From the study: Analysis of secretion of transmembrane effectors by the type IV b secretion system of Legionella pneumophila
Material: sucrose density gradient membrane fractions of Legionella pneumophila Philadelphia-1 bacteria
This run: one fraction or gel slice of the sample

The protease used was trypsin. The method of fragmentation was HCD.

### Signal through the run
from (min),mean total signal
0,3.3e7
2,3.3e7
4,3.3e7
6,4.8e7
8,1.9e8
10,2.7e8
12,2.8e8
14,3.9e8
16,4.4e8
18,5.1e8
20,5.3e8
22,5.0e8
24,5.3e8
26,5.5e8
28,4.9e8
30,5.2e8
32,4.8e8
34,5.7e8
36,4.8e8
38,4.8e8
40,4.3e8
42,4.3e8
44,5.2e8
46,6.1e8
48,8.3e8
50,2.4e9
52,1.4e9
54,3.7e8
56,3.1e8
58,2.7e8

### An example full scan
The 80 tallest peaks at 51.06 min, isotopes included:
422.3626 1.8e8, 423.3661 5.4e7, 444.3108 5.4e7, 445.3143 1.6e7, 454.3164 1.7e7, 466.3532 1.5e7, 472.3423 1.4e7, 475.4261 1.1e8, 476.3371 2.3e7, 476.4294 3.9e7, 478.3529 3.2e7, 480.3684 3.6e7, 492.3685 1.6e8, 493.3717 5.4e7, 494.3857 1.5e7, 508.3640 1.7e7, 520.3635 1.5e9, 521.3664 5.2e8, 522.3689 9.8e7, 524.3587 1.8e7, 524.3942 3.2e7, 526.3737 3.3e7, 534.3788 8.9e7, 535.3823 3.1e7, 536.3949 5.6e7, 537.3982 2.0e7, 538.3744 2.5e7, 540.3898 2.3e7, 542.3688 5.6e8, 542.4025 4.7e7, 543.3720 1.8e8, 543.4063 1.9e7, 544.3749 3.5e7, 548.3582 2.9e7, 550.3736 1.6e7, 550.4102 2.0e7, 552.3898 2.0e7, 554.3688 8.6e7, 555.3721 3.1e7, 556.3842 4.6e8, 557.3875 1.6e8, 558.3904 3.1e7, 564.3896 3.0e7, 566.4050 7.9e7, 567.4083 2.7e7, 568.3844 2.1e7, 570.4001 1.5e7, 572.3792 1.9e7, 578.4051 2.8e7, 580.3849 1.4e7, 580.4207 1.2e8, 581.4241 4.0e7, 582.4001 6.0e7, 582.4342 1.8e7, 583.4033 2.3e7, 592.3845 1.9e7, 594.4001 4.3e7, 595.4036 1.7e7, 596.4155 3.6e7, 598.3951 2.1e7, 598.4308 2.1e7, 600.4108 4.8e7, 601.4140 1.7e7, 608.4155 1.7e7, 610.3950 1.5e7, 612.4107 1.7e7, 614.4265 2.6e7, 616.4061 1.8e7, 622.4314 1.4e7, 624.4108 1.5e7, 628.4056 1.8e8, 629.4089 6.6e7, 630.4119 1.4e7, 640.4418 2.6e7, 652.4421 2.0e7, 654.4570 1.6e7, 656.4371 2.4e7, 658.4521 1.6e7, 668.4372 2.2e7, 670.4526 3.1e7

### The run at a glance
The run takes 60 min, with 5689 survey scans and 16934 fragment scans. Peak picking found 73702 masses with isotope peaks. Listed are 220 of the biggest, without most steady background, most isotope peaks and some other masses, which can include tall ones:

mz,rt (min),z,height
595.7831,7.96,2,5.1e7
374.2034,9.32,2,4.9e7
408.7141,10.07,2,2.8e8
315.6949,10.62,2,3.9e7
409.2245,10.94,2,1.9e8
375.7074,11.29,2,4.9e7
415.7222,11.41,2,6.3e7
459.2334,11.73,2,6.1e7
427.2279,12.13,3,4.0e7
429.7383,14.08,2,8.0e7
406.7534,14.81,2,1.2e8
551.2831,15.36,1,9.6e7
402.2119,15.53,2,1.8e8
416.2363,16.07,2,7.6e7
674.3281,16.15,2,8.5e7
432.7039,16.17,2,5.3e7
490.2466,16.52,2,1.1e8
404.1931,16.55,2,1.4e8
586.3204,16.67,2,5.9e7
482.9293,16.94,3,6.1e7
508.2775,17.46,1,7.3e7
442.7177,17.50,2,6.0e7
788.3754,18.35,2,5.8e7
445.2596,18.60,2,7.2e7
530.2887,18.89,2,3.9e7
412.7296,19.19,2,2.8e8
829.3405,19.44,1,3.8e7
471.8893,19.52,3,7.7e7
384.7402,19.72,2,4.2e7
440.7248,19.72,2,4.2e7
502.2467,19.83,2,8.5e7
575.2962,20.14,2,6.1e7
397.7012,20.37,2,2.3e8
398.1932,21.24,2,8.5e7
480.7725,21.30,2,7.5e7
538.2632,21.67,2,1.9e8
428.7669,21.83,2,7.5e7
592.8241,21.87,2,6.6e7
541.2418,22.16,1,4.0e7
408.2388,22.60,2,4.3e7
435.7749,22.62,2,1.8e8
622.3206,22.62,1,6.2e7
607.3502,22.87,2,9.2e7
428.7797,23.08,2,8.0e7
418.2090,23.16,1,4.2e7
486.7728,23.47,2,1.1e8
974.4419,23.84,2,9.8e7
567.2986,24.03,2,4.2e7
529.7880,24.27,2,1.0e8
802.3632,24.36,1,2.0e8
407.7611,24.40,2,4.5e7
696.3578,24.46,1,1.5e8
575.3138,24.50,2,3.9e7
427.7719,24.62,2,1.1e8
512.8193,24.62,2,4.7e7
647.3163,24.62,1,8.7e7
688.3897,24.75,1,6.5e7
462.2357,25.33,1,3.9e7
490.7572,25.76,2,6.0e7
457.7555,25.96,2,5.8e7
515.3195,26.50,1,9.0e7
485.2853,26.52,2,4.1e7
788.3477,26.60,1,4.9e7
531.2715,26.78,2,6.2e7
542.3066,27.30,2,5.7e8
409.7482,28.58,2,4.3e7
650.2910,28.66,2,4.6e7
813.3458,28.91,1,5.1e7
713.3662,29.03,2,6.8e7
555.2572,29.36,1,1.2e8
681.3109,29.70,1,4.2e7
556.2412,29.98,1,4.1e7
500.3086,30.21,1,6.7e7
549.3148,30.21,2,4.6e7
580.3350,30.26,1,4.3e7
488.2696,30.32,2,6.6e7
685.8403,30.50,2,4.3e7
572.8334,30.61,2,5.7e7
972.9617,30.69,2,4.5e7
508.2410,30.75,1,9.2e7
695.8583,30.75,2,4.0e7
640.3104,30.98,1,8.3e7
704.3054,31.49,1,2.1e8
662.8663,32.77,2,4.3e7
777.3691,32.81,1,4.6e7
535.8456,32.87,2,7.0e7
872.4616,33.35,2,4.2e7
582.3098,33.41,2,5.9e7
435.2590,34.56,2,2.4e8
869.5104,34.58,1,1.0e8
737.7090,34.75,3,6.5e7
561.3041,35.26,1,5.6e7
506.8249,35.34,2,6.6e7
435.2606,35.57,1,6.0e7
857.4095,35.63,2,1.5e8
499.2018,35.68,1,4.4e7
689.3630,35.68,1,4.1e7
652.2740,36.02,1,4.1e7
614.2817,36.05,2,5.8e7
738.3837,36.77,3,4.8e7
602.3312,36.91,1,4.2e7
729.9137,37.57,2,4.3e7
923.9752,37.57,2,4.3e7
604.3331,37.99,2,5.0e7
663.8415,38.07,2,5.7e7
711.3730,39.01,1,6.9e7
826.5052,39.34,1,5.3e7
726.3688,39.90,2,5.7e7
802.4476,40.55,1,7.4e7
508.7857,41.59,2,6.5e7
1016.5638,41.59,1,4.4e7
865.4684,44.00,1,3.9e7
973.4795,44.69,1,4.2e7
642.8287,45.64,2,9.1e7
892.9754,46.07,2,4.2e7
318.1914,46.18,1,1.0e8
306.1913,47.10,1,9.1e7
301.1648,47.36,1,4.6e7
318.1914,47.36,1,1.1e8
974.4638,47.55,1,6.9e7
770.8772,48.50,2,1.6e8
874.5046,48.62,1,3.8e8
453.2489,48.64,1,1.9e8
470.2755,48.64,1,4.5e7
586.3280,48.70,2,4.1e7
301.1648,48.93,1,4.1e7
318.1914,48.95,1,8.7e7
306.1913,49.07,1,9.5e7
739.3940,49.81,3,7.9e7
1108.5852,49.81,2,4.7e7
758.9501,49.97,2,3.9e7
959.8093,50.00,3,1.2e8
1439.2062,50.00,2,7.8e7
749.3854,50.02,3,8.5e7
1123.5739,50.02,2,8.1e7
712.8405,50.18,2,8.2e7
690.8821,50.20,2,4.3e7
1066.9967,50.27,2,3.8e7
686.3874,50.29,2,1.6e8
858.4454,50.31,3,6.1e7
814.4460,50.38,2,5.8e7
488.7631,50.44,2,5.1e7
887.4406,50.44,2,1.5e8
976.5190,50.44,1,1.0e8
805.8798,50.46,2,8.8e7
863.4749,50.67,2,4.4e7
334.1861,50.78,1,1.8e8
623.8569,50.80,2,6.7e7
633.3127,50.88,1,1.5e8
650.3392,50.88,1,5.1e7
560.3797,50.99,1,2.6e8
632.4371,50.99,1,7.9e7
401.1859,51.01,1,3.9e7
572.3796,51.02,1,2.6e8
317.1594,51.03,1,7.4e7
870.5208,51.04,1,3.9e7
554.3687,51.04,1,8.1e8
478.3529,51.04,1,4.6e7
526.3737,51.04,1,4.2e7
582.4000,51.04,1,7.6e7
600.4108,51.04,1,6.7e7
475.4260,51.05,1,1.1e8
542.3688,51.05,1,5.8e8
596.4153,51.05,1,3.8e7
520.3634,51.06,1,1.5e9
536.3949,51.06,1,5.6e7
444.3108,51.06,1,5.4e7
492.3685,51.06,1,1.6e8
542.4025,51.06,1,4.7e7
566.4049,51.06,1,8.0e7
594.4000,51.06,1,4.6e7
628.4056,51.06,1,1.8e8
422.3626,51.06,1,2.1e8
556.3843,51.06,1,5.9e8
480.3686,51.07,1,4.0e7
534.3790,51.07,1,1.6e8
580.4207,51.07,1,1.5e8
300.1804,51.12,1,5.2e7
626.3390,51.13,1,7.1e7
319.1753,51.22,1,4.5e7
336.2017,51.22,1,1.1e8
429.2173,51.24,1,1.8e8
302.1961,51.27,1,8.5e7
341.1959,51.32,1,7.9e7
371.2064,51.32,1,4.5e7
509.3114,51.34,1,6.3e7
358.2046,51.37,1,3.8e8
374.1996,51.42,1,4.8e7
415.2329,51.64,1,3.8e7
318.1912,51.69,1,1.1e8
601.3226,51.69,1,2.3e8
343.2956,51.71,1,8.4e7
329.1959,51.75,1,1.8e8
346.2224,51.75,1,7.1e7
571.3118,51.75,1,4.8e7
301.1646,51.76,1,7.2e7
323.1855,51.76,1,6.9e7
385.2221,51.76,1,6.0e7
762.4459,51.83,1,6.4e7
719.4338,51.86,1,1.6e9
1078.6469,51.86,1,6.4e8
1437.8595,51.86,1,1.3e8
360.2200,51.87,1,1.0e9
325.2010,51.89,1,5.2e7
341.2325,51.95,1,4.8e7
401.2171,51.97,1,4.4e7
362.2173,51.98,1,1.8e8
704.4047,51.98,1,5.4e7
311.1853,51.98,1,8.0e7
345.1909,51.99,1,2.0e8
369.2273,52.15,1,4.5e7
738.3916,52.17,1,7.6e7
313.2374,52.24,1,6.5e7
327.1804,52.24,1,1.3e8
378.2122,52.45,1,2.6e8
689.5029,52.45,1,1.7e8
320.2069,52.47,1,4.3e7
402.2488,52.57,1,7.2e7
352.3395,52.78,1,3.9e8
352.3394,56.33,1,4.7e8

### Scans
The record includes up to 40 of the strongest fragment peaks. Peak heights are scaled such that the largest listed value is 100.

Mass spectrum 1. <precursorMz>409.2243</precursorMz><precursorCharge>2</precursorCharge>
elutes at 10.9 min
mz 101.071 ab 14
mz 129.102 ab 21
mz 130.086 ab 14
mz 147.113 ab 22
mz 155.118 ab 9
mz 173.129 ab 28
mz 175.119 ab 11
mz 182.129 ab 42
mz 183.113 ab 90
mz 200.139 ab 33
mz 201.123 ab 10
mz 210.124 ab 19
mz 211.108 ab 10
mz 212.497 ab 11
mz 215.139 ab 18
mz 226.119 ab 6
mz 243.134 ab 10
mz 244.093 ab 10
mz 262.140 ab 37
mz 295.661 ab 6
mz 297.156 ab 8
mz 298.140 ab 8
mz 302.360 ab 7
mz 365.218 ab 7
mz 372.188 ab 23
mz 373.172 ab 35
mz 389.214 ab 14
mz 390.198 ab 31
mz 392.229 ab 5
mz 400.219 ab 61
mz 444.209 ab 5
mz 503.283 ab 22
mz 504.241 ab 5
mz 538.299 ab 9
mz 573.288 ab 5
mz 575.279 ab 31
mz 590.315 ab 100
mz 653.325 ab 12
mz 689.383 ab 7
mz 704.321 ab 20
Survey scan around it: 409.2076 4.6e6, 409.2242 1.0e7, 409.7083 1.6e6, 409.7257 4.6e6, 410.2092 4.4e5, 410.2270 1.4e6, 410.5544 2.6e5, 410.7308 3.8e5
Top hit: QLDKDAK [moderate, 70%]
Assignments:
| m/z | ion |
|---|---|
| 101.071 | a1 |
| 129.102 | y1-H2O |
| 130.086 | y1-NH3 |
| 147.113 | y1 |
| 200.139 | y2-H2O |
| 201.123 | y2-NH3 |
| 400.219 | precursor-H2O²⁺ |
| 653.325 | b6-H2O |
| 689.383 | y6 |

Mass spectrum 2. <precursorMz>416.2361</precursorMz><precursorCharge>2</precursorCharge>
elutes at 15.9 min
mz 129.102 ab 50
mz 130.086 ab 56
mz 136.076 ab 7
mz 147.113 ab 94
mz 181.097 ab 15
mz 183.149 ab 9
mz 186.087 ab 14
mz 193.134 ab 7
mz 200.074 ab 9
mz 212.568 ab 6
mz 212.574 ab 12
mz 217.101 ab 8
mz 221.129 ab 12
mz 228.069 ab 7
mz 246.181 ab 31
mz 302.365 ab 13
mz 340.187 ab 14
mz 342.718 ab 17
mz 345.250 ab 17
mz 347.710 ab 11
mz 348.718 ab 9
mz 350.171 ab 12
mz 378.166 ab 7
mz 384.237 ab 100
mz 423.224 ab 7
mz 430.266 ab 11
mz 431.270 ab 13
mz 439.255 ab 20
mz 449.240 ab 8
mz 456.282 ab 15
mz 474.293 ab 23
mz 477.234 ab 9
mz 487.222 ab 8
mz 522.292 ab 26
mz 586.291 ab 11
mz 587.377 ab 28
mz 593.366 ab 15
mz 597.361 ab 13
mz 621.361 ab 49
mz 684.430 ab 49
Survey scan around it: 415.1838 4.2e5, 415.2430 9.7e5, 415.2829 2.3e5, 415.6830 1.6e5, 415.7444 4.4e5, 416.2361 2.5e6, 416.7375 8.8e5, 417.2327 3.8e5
Top hit: M(ox)PIEVVK [very high, 99%]
Assignments:
| m/z | ion |
|---|---|
| 129.102 | y1-H2O |
| 130.086 | y1-NH3 |
| 147.113 | y1 |
| 181.097 | b2-CH4SO |
| 217.101 | a2 |
| 246.181 | y2 |
| 340.187 | int(PIE) |
| 342.718 | y6²⁺ |
| 345.250 | y3 |
| 384.237 | precursor-CH4SO²⁺ |
| 423.224 | b4-CH4SO |
| 439.255 | int(PIEV) |
| 456.282 | y4-H2O |
| 474.293 | y4 |
| 487.222 | b4 |
| 522.292 | b5-CH4SO |
| 586.291 | b5 |
| 587.377 | y5 |
| 621.361 | b6-CH4SO |
| 684.430 | y6 |

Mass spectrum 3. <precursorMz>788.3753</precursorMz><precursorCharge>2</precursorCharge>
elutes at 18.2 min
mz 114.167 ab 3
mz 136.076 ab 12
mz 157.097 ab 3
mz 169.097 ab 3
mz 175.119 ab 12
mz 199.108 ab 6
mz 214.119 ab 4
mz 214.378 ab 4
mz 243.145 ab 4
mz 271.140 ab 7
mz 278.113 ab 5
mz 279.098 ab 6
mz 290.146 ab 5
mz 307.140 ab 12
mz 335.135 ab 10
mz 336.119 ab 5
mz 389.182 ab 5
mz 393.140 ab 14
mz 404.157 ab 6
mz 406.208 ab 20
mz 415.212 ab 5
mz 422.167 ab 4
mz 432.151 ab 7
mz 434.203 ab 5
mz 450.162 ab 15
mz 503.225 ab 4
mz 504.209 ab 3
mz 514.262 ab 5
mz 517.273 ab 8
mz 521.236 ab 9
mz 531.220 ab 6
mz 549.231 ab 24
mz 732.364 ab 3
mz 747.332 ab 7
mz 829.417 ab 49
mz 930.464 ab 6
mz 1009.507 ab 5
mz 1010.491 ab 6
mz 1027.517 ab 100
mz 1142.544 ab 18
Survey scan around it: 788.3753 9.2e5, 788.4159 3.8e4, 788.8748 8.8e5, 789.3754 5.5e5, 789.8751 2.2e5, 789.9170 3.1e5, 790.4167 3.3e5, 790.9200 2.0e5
Top hit: VGGGYDPTPTNNIDR [very high, 99%]
Assignments:
| m/z | ion |
|---|---|
| 136.076 | imm(Y) |
| 157.097 | b2 |
| 175.119 | y1 |
| 199.108 | int(PT) |
| 214.119 | b3 |
| 243.145 | a4 |
| 271.140 | b4 |
| 278.113 | int(GGY) |
| 279.098 | int(YD) |
| 290.146 | y2 |
| 335.135 | int(GGGY) |
| 336.119 | int(GYD) |
| 393.140 | int(GGYD) |
| 406.208 | y7-H2O²⁺ |
| 415.212 | y7²⁺ |
| 434.203 | b5 |
| 514.262 | y9²⁺ |
| 517.273 | y4 |
| 521.236 | a6 |
| 531.220 | b6-H2O |
| 549.231 | b6 |
| 732.364 | y6 |
| 747.332 | b8 |
| 829.417 | y7 |
| 930.464 | y8 |
| 1009.507 | y9-H2O |
| 1010.491 | y9-NH3 |
| 1027.517 | y9 |
| 1142.544 | y10 |

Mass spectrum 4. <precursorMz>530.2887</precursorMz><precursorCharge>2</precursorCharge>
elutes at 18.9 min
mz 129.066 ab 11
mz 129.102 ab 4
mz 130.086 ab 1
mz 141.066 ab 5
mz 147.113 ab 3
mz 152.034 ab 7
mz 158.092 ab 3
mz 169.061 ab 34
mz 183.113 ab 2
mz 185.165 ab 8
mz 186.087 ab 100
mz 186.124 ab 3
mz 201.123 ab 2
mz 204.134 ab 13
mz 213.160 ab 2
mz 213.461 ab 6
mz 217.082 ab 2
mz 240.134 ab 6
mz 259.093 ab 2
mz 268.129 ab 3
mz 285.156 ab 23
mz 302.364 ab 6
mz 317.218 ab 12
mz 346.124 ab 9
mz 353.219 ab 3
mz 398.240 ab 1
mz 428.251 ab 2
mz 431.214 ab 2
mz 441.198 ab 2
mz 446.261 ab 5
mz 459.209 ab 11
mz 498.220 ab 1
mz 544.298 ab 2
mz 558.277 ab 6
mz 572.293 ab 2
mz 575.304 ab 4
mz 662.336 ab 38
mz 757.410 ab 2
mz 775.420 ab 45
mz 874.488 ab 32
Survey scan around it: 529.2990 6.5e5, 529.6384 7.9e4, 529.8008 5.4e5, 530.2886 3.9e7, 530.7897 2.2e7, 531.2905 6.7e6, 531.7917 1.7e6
Top hit: GQVISEEIGK [very high, 99%]
Assignments:
| m/z | ion |
|---|---|
| 129.102 | y1-H2O |
| 130.086 | y1-NH3 |
| 147.113 | y1 |
| 158.092 | a2 |
| 169.061 | b2-NH3 |
| 183.113 | int(IS-H2O) |
| 185.165 | int(VI-CO) |
| 186.087 | b2 |
| 186.124 | y2-H2O |
| 201.123 | int(IS) |
| 204.134 | y2 |
| 213.160 | int(VI) |
| 217.082 | int(SE) |
| 259.093 | int(EE) |
| 268.129 | b3-NH3 |
| 285.156 | b3 |
| 317.218 | y3 |
| 346.124 | int(SEE) |
| 398.240 | b4 |
| 428.251 | y4-H2O |
| 446.261 | y4 |
| 459.209 | int(ISEE) |
| 558.277 | y5-NH3 |
| 575.304 | y5 |
| 662.336 | y6 |
| 757.410 | y7-H2O |
| 775.420 | y7 |
| 874.488 | y8 |

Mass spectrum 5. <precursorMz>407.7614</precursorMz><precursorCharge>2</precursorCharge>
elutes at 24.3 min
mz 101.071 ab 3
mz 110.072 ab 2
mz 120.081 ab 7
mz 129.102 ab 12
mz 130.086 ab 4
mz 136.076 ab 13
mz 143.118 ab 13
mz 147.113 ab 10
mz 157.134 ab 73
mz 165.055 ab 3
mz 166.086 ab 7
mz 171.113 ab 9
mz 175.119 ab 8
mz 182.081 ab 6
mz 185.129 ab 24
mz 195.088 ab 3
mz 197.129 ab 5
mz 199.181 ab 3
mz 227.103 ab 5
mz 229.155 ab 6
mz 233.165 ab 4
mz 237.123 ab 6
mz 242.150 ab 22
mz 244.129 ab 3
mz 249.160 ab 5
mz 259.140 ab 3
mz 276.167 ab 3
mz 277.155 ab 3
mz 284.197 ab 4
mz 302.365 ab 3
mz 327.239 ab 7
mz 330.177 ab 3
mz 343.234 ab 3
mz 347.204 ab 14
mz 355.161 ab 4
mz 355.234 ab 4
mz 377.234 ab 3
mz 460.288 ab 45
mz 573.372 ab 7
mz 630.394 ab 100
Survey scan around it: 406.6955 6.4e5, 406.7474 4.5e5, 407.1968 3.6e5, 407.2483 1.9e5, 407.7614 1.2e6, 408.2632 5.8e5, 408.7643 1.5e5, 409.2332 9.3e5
Top hit: ALGIIATR [very high, 99%]
Assignments:
| m/z | ion |
|---|---|
| 143.118 | int(LG-CO) |
| 157.134 | a2 |
| 171.113 | int(LG) |
| 175.119 | y1 |
| 185.129 | b2 |
| 242.150 | b3 |
| 259.140 | y2-NH3 |
| 276.167 | y2 |
| 284.197 | int(LGI) |
| 327.239 | a4 |
| 330.177 | y3-NH3 |
| 347.204 | y3 |
| 355.234 | b4 |
| 460.288 | y4 |
| 573.372 | y5 |
| 630.394 | y6 |

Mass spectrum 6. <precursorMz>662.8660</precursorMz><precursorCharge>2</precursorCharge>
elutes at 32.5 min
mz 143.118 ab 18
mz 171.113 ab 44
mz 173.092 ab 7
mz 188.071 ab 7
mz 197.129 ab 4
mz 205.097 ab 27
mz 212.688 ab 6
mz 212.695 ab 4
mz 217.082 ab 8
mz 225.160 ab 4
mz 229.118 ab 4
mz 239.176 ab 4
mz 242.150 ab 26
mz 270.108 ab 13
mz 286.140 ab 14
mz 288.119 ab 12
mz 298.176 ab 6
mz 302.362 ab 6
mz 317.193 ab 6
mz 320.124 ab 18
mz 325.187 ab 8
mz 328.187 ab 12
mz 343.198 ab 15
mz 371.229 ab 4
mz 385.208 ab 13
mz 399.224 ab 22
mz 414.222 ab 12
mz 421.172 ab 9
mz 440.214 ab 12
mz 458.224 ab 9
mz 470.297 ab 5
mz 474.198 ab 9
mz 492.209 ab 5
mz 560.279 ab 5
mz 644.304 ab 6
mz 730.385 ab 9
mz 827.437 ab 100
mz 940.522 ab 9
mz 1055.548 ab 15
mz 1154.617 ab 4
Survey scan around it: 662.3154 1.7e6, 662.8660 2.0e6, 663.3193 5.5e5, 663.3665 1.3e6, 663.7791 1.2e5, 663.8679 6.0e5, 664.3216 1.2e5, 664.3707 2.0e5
Top hit: VAVDLPGIQDAAR [very high, 99%]
Assignments:
| m/z | ion |
|---|---|
| 143.118 | a2 |
| 171.113 | b2 |
| 229.118 | int(DL) |
| 242.150 | int(IQ) |
| 286.140 | int(AVD) |
| 317.193 | y3 |
| 328.187 | int(VDL) |
| 385.208 | b4 |
| 399.224 | int(AVDL) |
| 414.222 | y8²⁺ |
| 560.279 | y5 |
| 730.385 | y7 |
| 827.437 | y8 |
| 940.522 | y9 |
| 1055.548 | y10 |
| 1154.617 | y11 |

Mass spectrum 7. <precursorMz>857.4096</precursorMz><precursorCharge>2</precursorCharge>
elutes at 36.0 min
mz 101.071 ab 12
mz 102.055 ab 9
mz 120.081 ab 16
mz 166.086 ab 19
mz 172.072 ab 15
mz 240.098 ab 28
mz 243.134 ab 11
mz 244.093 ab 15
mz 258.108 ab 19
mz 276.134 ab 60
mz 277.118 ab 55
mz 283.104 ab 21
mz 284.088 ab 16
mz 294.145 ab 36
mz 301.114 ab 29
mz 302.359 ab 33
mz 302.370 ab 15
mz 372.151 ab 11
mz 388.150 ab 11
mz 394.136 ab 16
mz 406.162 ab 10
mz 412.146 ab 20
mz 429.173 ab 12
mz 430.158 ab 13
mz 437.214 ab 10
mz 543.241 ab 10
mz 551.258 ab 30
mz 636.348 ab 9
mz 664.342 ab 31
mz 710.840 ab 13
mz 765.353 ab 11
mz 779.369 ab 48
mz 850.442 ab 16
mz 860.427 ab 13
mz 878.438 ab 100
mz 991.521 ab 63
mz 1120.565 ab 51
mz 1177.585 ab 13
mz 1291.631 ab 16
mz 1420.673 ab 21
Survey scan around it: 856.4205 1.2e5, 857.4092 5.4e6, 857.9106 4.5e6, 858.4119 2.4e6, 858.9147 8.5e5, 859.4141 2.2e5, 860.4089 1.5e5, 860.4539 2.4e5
Top hit: LGEHNIDVLEGNEQF [very high, 99%]
Assignments:
| m/z | ion |
|---|---|
| 101.071 | imm(Q) |
| 102.055 | imm(E) |
| 120.081 | imm(F) |
| 166.086 | y1 |
| 172.072 | int(GN) |
| 240.098 | int(EQ-H2O) |
| 243.134 | int(LE) |
| 244.093 | int(NE) |
| 258.108 | int(EQ) |
| 276.134 | y2-H2O |
| 277.118 | y2-NH3 |
| 283.104 | int(EGN-H2O) |
| 294.145 | y2 |
| 301.114 | int(EGN) |
| 372.151 | int(NEQ) |
| 406.162 | y3-NH3 |
| 429.173 | int(GNEQ) |
| 430.158 | int(EGNE) |
| 437.214 | b4 |
| 551.258 | b5 |
| 636.348 | a6 |
| 664.342 | b6 |
| 710.840 | b13²⁺ |
| 779.369 | b7 |
| 850.442 | a8 |
| 860.427 | b8-H2O |
| 878.438 | b8 |
| 991.521 | b9 |
| 1120.565 | b10 |
| 1177.585 | b11 |
| 1291.631 | b12 |
| 1420.673 | b13 |

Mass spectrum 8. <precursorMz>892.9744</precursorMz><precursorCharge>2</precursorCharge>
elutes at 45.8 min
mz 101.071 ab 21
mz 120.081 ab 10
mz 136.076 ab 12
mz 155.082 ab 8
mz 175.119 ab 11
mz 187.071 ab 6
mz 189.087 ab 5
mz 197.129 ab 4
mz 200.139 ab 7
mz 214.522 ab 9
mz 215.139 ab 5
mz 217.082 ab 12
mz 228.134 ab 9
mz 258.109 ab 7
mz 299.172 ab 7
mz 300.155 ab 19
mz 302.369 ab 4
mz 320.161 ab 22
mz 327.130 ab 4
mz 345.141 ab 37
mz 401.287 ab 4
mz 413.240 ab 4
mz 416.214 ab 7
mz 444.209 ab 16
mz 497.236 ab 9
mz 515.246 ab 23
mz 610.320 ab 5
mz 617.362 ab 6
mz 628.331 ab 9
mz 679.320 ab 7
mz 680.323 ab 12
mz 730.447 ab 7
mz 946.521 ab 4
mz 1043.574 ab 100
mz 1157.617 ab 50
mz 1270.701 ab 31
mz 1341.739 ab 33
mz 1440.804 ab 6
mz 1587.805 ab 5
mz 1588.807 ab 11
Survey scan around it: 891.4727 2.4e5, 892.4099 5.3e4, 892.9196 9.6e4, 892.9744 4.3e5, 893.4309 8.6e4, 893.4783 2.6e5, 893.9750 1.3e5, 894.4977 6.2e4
Top hit: SEQVALNPSEISELIR [very high, 99%]
Assignments:
| m/z | ion |
|---|---|
| 101.071 | imm(Q) |
| 175.119 | y1 |
| 189.087 | a2 |
| 200.139 | int(QV-CO) |
| 217.082 | b2 |
| 228.134 | int(QV) |
| 258.109 | int(EQ) |
| 299.172 | int(QVA) |
| 327.130 | b3-H2O |
| 345.141 | b3 |
| 401.287 | y3 |
| 416.214 | a4 |
| 444.209 | b4 |
| 497.236 | b5-H2O |
| 515.246 | b5 |
| 610.320 | b6-H2O |
| 617.362 | y5 |
| 628.331 | b6 |
| 730.447 | y6 |
| 946.521 | y8 |
| 1043.574 | y9 |
| 1157.617 | y10 |
| 1270.701 | y11 |
| 1341.739 | y12 |
| 1440.804 | y13 |

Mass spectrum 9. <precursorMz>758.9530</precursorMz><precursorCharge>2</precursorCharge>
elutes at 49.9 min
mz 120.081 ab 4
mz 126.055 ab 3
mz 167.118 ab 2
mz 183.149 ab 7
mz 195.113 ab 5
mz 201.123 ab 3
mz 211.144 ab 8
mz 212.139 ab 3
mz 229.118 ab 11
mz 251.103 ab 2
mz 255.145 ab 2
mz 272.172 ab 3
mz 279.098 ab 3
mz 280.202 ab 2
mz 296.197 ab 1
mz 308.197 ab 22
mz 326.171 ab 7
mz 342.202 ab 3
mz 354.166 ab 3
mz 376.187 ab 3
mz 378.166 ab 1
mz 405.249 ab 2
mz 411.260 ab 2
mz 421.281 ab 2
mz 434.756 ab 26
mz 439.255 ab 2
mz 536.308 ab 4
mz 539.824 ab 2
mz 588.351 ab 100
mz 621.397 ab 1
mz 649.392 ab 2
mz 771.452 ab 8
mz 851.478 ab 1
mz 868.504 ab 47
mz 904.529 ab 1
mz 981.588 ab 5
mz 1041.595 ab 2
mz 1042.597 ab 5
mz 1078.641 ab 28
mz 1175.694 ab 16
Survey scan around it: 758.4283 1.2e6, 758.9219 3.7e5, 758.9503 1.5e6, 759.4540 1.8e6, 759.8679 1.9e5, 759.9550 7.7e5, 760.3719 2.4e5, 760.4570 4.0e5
Top hit: IDIPPLPPALAFPR [very high, 99%]
Assignments:
| m/z | ion |
|---|---|
| 120.081 | imm(F) |
| 167.118 | int(PP-CO) |
| 183.149 | int(IP-CO) |
| 195.113 | int(PP) |
| 201.123 | a2 |
| 211.144 | int(IP) |
| 229.118 | b2 |
| 255.145 | y2-NH3 |
| 272.172 | y2 |
| 308.197 | int(IPP) |
| 326.171 | int(DIP) |
| 342.202 | b3 |
| 405.249 | int(PPLP) |
| 411.260 | a4 |
| 421.281 | int(IPPL) |
| 434.756 | y8²⁺ |
| 439.255 | b4 |
| 536.308 | b5 |
| 539.824 | y10²⁺ |
| 588.351 | y11²⁺ |
| 621.397 | a6 |
| 649.392 | b6 |
| 771.452 | y7 |
| 851.478 | y8-NH3 |
| 868.504 | y8 |
| 981.588 | y9 |
| 1078.641 | y10 |
| 1175.694 | y11 |

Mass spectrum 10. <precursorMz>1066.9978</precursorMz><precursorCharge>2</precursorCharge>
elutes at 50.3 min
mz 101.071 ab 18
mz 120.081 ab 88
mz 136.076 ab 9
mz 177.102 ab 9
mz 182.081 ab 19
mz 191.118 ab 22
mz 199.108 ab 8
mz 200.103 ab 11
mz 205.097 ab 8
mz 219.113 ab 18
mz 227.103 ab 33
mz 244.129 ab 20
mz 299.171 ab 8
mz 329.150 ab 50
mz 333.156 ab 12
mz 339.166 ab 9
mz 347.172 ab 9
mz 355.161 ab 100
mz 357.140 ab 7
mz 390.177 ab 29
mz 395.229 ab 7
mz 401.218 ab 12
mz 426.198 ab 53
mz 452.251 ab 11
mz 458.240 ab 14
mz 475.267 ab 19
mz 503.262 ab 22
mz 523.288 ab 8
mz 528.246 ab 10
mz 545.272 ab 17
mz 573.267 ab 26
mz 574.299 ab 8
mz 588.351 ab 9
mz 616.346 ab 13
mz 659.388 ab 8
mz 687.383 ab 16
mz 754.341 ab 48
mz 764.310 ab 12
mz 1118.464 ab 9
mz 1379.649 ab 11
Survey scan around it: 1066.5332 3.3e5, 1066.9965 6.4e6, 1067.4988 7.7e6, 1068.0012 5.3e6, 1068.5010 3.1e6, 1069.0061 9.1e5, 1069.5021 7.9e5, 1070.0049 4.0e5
Top hit: GFQGILAGEYDDLPEQAFY [very high, 99%]
Assignments:
| m/z | ion |
|---|---|
| 101.071 | imm(Q) |
| 120.081 | imm(F) |
| 136.076 | imm(Y) |
| 177.102 | a2 |
| 182.081 | y1 |
| 191.118 | int(AF-CO) |
| 199.108 | int(PE-CO) |
| 200.103 | int(QA) |
| 205.097 | b2 |
| 219.113 | int(AF) |
| 227.103 | int(PE) |
| 299.171 | int(QGI) |
| 329.150 | y2 |
| 333.156 | b3 |
| 347.172 | int(QAF) |
| 355.161 | int(PEQ) |
| 390.177 | b4 |
| 426.198 | int(PEQA) |
| 475.267 | a5 |
| 503.262 | b5 |
| 528.246 | y4 |
| 573.267 | int(PEQAF) |
| 588.351 | a6 |
| 616.346 | b6 |
| 659.388 | a7 |
| 687.383 | b7 |
| 754.341 | y6 |
| 1379.649 | b13 |

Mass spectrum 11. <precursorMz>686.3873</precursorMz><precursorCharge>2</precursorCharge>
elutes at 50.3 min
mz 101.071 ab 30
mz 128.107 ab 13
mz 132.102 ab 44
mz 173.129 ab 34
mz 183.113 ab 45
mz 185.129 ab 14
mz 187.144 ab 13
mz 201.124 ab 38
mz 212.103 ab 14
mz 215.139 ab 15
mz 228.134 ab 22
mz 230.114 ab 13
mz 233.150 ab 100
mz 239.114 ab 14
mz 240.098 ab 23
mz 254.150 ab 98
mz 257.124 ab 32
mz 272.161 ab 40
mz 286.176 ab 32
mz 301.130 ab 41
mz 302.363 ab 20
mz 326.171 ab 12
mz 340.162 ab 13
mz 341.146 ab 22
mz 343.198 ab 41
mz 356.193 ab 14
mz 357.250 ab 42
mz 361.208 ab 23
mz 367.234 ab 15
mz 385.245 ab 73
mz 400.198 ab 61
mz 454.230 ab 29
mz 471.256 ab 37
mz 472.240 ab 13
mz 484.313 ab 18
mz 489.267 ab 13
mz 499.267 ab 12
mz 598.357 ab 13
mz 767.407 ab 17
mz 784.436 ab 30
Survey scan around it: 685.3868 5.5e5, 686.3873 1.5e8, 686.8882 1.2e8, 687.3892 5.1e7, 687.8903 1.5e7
Top hit: VTALVNWVQQTL [very high, 99%]
Assignments:
| m/z | ion |
|---|---|
| 101.071 | imm(Q) |
| 132.102 | y1 |
| 173.129 | a2 |
| 183.113 | b2-H2O |
| 185.129 | int(AL) |
| 201.124 | b2 |
| 212.103 | int(QT-H2O) |
| 215.139 | y2-H2O |
| 228.134 | int(VQ) |
| 230.114 | int(QT) |
| 233.150 | y2 |
| 254.150 | b3-H2O |
| 257.124 | int(QQ) |
| 272.161 | b3 |
| 286.176 | int(TAL) |
| 301.130 | int(NW) |
| 343.198 | y3-H2O |
| 356.193 | int(VQQ) |
| 357.250 | a4 |
| 361.208 | y3 |
| 367.234 | b4-H2O |
| 385.245 | b4 |
| 400.198 | int(VNW) |
| 471.256 | y4-H2O |
| 472.240 | y4-NH3 |
| 484.313 | b5 |
| 489.267 | y4 |
| 499.267 | int(VNWV) |
| 598.357 | b6 |
| 767.407 | b7-NH3 |
| 784.436 | b7 |

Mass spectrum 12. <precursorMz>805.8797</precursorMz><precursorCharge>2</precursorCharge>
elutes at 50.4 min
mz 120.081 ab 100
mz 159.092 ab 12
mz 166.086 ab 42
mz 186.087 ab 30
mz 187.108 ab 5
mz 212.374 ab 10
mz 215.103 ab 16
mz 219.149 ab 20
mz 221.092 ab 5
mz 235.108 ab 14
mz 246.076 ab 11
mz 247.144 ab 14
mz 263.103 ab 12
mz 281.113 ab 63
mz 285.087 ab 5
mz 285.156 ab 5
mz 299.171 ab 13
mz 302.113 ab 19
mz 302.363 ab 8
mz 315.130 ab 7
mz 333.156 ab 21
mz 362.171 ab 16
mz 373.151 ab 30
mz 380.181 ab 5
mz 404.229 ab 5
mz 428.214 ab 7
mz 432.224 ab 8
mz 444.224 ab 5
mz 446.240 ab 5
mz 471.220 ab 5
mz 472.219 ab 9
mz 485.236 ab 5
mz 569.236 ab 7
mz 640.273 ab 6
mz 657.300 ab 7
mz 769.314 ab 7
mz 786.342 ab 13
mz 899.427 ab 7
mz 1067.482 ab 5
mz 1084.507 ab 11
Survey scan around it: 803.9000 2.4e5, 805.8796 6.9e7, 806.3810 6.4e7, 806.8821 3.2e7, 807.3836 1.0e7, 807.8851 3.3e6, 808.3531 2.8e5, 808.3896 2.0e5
Top hit: WDAVNAELGQFVDF [very high, 99%]
Assignments:
| m/z | ion |
|---|---|
| 120.081 | imm(F) |
| 159.092 | imm(W) |
| 166.086 | y1 |
| 186.087 | int(NA) |
| 187.108 | int(VD-CO) |
| 215.103 | int(VD) |
| 219.149 | int(FV-CO) |
| 247.144 | int(FV) |
| 263.103 | y2-H2O |
| 281.113 | y2 |
| 285.156 | int(AVN) |
| 299.171 | int(LGQ) |
| 302.113 | b2 |
| 315.130 | int(NAE) |
| 333.156 | int(GQF) |
| 362.171 | y3-H2O |
| 373.151 | b3 |
| 380.181 | y3 |
| 428.214 | int(NAEL) |
| 432.224 | int(GQFV) |
| 444.224 | a4 |
| 446.240 | int(LGQF) |
| 472.219 | b4 |
| 569.236 | b5-NH3 |
| 640.273 | b6-NH3 |
| 657.300 | b6 |
| 769.314 | b7-NH3 |
| 786.342 | b7 |
| 899.427 | b8 |
| 1067.482 | b10-NH3 |
| 1084.507 | b10 |

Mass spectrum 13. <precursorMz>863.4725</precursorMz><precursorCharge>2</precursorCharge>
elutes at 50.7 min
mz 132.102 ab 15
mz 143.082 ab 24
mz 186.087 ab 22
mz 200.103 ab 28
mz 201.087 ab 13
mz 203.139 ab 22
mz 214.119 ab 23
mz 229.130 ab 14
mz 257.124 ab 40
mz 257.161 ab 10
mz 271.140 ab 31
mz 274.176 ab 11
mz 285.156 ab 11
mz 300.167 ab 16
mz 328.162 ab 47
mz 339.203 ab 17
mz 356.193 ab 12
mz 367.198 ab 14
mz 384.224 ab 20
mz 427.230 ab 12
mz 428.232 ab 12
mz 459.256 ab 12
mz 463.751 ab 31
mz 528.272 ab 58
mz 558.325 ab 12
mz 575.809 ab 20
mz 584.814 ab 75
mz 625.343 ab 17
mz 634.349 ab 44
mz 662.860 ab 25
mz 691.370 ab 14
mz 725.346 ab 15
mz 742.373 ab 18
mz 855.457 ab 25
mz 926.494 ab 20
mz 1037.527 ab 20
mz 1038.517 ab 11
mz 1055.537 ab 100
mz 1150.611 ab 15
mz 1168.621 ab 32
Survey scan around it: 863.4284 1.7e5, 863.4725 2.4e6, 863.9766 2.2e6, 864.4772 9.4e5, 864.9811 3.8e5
Top hit: QAAITQELAEIVGGAAAL [very high, 99%]
Assignments:
| m/z | ion |
|---|---|
| 132.102 | y1 |
| 143.082 | int(AA) |
| 186.087 | int(GGA) |
| 200.103 | b2 |
| 201.087 | int(AE) |
| 203.139 | y2 |
| 214.119 | int(VGG) |
| 257.124 | int(GGAA) |
| 271.140 | b3 |
| 274.176 | y3 |
| 285.156 | int(VGGA) |
| 367.198 | b4-NH3 |
| 384.224 | b4 |
| 459.256 | y6 |
| 558.325 | y7 |
| 725.346 | b7-NH3 |
| 742.373 | b7 |
| 855.457 | b8 |
| 926.494 | b9 |
| 1037.527 | b10-H2O |
| 1038.517 | b10-NH3 |
| 1055.537 | b10 |
| 1150.611 | b11-H2O |
| 1168.621 | b11 |

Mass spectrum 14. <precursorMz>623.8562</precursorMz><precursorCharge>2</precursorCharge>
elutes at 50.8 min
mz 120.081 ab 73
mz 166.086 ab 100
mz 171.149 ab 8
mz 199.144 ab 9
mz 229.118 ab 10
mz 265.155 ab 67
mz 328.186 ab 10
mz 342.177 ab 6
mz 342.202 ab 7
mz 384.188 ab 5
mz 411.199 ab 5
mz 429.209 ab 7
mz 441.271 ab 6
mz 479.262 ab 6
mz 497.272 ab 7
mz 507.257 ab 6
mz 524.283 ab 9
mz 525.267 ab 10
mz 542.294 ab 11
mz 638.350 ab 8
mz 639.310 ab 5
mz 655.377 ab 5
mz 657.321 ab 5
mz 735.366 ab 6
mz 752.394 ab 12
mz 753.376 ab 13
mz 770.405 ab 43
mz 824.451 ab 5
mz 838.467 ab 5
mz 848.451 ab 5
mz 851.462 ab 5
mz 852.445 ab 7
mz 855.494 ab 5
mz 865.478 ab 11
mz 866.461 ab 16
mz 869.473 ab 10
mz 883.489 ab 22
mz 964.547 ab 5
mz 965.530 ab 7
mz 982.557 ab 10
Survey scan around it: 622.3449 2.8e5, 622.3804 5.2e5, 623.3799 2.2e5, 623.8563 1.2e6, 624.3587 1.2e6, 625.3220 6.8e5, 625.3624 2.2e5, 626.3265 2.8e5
Top hit: LGGNSLLDLVVF [very high, 99%]
Assignments:
| m/z | ion |
|---|---|
| 120.081 | imm(F) |
| 166.086 | y1 |
| 171.149 | int(VV-CO) |
| 199.144 | int(VV) |
| 229.118 | int(LD) |
| 265.155 | y2 |
| 328.186 | int(DLV) |
| 342.177 | b4 |
| 342.202 | int(LLD) |
| 411.199 | b5-H2O |
| 429.209 | b5 |
| 441.271 | int(LDLV) |
| 524.283 | b6-H2O |
| 525.267 | b6-NH3 |
| 542.294 | b6 |
| 638.350 | b7-NH3 |
| 655.377 | b7 |
| 752.394 | b8-H2O |
| 753.376 | b8-NH3 |
| 770.405 | b8 |
| 855.494 | a9 |
| 865.478 | b9-H2O |
| 866.461 | b9-NH3 |
| 883.489 | b9 |
| 964.547 | b10-H2O |
| 965.530 | b10-NH3 |
| 982.557 | b10 |

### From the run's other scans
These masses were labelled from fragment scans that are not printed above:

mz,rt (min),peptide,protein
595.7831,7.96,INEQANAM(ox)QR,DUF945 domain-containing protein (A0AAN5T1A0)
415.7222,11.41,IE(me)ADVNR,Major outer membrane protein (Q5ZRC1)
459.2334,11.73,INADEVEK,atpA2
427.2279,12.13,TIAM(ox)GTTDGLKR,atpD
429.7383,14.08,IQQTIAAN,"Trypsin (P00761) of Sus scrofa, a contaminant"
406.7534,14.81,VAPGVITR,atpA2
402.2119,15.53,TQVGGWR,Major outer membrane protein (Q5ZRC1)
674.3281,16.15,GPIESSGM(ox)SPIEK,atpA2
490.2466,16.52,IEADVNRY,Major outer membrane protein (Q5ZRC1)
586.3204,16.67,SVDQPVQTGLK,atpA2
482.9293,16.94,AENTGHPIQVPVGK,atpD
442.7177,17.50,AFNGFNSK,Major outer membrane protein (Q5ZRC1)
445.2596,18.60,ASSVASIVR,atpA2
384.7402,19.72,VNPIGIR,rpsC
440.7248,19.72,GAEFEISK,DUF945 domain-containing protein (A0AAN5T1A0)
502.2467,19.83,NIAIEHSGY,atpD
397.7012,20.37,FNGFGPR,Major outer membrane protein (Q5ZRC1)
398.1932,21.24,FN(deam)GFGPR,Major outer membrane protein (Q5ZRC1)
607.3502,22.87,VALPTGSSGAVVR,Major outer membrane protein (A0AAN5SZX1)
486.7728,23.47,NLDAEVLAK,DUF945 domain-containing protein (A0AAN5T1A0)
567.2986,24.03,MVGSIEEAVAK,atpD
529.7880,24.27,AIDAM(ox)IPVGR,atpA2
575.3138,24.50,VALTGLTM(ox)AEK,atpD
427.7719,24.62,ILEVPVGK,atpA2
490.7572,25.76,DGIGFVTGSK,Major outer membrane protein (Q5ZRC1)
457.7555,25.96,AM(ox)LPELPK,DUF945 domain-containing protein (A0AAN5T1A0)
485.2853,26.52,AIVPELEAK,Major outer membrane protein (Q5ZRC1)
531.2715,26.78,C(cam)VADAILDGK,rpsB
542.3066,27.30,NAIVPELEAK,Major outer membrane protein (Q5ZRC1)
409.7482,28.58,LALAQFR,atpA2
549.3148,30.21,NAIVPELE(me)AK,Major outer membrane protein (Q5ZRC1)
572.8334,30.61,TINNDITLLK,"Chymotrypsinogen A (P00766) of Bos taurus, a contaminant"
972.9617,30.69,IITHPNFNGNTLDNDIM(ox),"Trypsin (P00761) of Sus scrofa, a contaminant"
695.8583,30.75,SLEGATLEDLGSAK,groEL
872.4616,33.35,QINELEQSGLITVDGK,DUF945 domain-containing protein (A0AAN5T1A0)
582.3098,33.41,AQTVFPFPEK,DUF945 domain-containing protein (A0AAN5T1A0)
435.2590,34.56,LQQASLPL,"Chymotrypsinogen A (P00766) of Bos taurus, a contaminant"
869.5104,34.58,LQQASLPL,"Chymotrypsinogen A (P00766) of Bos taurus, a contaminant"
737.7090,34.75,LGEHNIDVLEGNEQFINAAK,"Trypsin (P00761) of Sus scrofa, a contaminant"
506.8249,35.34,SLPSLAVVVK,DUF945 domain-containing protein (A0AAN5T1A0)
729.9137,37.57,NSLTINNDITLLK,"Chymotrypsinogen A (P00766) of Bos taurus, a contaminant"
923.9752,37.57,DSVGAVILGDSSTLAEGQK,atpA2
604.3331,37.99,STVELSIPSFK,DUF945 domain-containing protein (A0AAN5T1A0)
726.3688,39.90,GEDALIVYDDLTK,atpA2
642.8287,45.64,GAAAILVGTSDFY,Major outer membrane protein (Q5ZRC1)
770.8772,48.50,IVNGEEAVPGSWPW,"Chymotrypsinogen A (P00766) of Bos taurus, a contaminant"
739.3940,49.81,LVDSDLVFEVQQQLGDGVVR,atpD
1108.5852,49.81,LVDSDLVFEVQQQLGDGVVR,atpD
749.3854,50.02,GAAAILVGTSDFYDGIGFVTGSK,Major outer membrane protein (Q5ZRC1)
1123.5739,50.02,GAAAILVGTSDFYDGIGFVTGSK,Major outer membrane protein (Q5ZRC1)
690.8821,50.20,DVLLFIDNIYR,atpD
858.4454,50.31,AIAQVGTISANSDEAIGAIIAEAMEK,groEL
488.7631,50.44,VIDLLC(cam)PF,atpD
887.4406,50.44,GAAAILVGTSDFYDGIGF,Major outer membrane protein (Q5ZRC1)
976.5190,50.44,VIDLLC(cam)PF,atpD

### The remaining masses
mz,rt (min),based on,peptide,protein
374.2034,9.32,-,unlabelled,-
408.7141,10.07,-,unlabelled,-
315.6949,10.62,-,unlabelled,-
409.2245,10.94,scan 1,QLDKDAK (uncertain),"a variant or close relative of Replication-associated recombination protein A (A0A129K2L5), if the peptide is right"
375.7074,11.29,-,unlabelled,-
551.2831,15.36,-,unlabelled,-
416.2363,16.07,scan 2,M(ox)PIEVVK,DUF945 domain-containing protein (A0AAN5T1A0)
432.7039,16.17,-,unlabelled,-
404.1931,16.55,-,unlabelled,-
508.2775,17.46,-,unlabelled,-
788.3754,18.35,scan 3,VGGGYDPTPTNNIDR,Transporter (A0A128XDU8)
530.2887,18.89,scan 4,GQVISEEIGK,groEL
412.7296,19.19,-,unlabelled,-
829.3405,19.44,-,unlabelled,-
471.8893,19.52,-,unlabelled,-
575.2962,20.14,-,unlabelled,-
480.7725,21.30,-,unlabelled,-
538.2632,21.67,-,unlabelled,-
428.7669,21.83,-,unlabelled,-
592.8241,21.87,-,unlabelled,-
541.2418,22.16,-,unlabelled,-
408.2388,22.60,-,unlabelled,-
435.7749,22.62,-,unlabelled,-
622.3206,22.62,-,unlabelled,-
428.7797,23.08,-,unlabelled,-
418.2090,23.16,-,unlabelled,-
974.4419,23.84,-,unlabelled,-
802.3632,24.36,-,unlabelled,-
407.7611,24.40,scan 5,ALGIIATR,Cytochrome bd-I ubiquinol oxidase subunit CydA (A0AAN5PJI9)
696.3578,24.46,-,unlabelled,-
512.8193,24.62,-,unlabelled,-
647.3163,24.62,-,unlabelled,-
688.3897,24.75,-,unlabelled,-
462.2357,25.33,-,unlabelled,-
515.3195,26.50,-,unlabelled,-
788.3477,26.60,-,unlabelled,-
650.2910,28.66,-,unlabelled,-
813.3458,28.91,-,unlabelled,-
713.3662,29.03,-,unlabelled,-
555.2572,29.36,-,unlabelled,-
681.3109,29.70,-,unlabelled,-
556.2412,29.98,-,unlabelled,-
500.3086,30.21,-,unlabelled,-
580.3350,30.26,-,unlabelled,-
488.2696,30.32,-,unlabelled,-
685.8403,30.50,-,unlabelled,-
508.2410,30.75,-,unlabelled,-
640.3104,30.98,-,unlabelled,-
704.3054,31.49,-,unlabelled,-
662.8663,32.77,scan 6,VAVDLPGIQDAAR,secD
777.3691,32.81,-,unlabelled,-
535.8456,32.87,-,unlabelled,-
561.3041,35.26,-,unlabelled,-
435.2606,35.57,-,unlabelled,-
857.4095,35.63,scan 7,LGEHNIDVLEGNEQF,"Trypsin (P00761) of Sus scrofa, a contaminant"
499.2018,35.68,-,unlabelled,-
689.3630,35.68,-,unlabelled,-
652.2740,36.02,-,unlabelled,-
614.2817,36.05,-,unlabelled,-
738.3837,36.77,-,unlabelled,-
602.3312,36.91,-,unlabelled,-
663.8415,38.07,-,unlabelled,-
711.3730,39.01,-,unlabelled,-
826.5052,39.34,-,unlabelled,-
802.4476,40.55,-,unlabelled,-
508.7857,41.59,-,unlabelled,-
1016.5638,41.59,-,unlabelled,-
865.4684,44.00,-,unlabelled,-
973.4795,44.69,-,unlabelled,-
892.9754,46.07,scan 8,SEQVALNPSEISELIR,atpA2
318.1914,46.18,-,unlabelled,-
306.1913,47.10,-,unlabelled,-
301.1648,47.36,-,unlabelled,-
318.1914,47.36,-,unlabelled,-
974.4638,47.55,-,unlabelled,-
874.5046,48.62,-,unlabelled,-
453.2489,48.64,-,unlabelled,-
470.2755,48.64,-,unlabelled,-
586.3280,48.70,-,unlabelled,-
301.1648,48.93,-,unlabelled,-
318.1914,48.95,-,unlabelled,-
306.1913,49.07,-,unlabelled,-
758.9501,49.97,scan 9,IDIPPLPPALAFPR,a variant or close relative of Major outer membrane protein (A0AAN5SZX1)
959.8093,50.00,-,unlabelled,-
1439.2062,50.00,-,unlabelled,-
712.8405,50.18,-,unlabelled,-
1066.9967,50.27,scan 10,GFQGILAGEYDDLPEQAFY,atpD
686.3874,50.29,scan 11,VTALVNWVQQTL,"Chymotrypsinogen A (P00766) of Bos taurus, a contaminant"
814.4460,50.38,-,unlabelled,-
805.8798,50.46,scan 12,WDAVNAELGQFVDF,Major outer membrane protein (Q5ZRC1)
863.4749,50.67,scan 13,QAAITQELAEIVGGAAAL,atpG
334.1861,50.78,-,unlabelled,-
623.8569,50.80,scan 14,LGGNSLLDLVVF,sdhA
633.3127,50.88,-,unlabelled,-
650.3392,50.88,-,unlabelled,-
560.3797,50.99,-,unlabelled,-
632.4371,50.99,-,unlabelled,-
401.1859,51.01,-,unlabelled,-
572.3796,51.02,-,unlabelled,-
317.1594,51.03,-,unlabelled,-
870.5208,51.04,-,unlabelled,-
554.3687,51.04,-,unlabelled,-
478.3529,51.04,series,"likely an ethoxylated polymer, one of a series with steps of C2H4O",-
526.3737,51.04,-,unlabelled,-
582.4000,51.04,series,"likely an ethoxylated polymer, one of a series with steps of C2H4O",-
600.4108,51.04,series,"likely an ethoxylated polymer, one of a series with steps of C2H4O",-
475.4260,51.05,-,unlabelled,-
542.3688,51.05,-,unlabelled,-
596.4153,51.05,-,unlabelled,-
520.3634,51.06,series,"likely an ethoxylated polymer, one of a series with steps of C2H4O",-
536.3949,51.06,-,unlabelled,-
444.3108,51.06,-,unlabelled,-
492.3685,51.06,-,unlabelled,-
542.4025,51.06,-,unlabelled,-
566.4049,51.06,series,"likely an ethoxylated polymer, one of a series with steps of C2H4O",-
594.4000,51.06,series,"likely an ethoxylated polymer, one of a series with steps of C2H4O",-
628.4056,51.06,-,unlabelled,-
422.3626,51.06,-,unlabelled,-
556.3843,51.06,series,"likely an ethoxylated polymer, one of a series with steps of C2H4O",-
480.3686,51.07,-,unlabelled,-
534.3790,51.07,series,"likely an ethoxylated polymer, one of a series with steps of C2H4O",-
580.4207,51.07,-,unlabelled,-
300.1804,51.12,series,"likely an ethoxylated polymer, one of a series with steps of C2H4O",-
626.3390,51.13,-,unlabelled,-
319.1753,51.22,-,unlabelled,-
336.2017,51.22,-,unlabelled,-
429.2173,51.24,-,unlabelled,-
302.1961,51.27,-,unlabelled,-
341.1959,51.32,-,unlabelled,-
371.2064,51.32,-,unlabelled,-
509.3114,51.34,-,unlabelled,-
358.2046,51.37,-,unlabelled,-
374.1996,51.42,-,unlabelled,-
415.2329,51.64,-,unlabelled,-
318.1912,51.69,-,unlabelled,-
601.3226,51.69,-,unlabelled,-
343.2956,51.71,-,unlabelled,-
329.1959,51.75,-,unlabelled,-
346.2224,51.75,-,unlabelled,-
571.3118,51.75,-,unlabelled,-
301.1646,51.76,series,"likely an ethoxylated polymer, one of a series with steps of C2H4O",-
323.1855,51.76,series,"likely an ethoxylated polymer, one of a series with steps of C2H4O",-
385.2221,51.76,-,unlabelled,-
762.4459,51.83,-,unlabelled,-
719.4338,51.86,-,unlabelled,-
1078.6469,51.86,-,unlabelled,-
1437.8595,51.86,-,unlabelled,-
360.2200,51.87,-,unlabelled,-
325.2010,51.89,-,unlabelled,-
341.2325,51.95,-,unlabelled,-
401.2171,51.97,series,"likely an ethoxylated polymer, one of a series with steps of C2H4O",-
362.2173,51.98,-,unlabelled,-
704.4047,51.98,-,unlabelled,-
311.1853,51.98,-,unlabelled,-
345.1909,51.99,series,"likely an ethoxylated polymer, one of a series with steps of C2H4O",-
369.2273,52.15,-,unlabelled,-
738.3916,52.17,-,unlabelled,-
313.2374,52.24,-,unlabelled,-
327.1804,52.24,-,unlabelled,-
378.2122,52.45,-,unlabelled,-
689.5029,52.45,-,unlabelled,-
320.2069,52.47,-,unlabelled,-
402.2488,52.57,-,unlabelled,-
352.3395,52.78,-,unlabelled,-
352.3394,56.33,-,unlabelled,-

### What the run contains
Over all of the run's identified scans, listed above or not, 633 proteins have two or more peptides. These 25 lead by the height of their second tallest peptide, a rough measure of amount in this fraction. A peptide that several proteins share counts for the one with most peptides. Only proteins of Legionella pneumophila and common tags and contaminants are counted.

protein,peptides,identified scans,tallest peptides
"Major outer membrane protein (lpg2961, Q5ZRC1)",66,205,5.7e8 2.3e8 1.8e8
"Chymotrypsinogen A (P00766, Bos taurus), a common contaminant",25,93,2.4e8 1.6e8 1.6e8
"Trypsin (P00761, Sus scrofa), a common contaminant",21,46,2.6e8 1.5e8 8.0e7
"ATP synthase subunit alpha 2 (atpA2, Q5ZR99)",60,156,1.7e8 1.2e8 1.1e8
"ATP synthase subunit beta (atpD, Q5ZRA1)",68,201,8.5e7 7.9e7 6.1e7
"DUF945 domain-containing protein (JBJ86_08235, A0AAN5T1A0)",75,230,1.1e8 7.6e7 6.6e7
"Chaperonin GroEL (groEL, Q5ZXP3)",50,140,6.1e7 4.0e7 3.9e7
"Major outer membrane protein (JBJ86_03440, A0AAN5SZX1)",11,14,9.2e7 3.9e7 3.5e7
"Protein translocase subunit SecD (secD, A0A128WSD9)",43,92,4.3e7 3.6e7 3.2e7
"Succinate dehydrogenase flavoprotein subunit (sdhA, Q5ZY43)",53,81,6.7e7 3.5e7 2.4e7
"ATP-dependent zinc metalloprotease FtsH (ftsH, A0AAN5T7W4)",52,95,3.4e7 3.3e7 2.9e7
"ATP synthase gamma chain (atpG, Q5ZRA0)",15,30,4.4e7 3.0e7 2.6e7
"Small ribosomal subunit protein uS3 (rpsC, Q5ZYN7)",26,29,4.2e7 3.0e7 2.5e7
"NADH-quinone oxidoreductase (JBJ86_04390, A0AAN5PEI8)",61,113,3.0e7 2.8e7 2.1e7
"Protein HflK (hflK, Q5ZY88)",35,62,2.9e7 2.8e7 2.8e7
"Acyl-coenzyme A dehydrogenase (JBK99_01050, A0AAN5PXL8)",57,78,3.8e7 2.7e7 1.8e7
"Transporter (JBJ86_07890, A0A128XDU8)",27,60,5.8e7 2.7e7 2.6e7
"Small ribosomal subunit protein uS2 (rpsB, Q5ZUS8)",24,48,6.2e7 2.4e7 1.8e7
"ATP synthase subunit b (atpF, Q5ZR97)",13,21,3.4e7 2.4e7 2.3e7
"enoyl-CoA hydratase (JBJ86_02880, A0AAN5PHH2)",47,69,2.2e7 2.0e7 1.8e7
"DotF (dotF, O54615)",20,31,2.2e7 2.0e7 1.3e7
"NADH-quinone oxidoreductase subunit F (nuoF, A0AAN5PGK9)",29,44,3.2e7 1.8e7 1.3e7
"NADH-quinone oxidoreductase subunit D (nuoD, Q5ZRU1)",34,84,2.1e7 1.7e7 1.6e7
"Thiolase (lpg1597, Q5ZV43)",46,72,3.6e7 1.7e7 1.7e7
"serine-type D-Ala-D-Ala carboxypeptidase (JBK99_02155, A0A4T1ZLM0)",26,40,1.8e7 1.7e7 1.5e7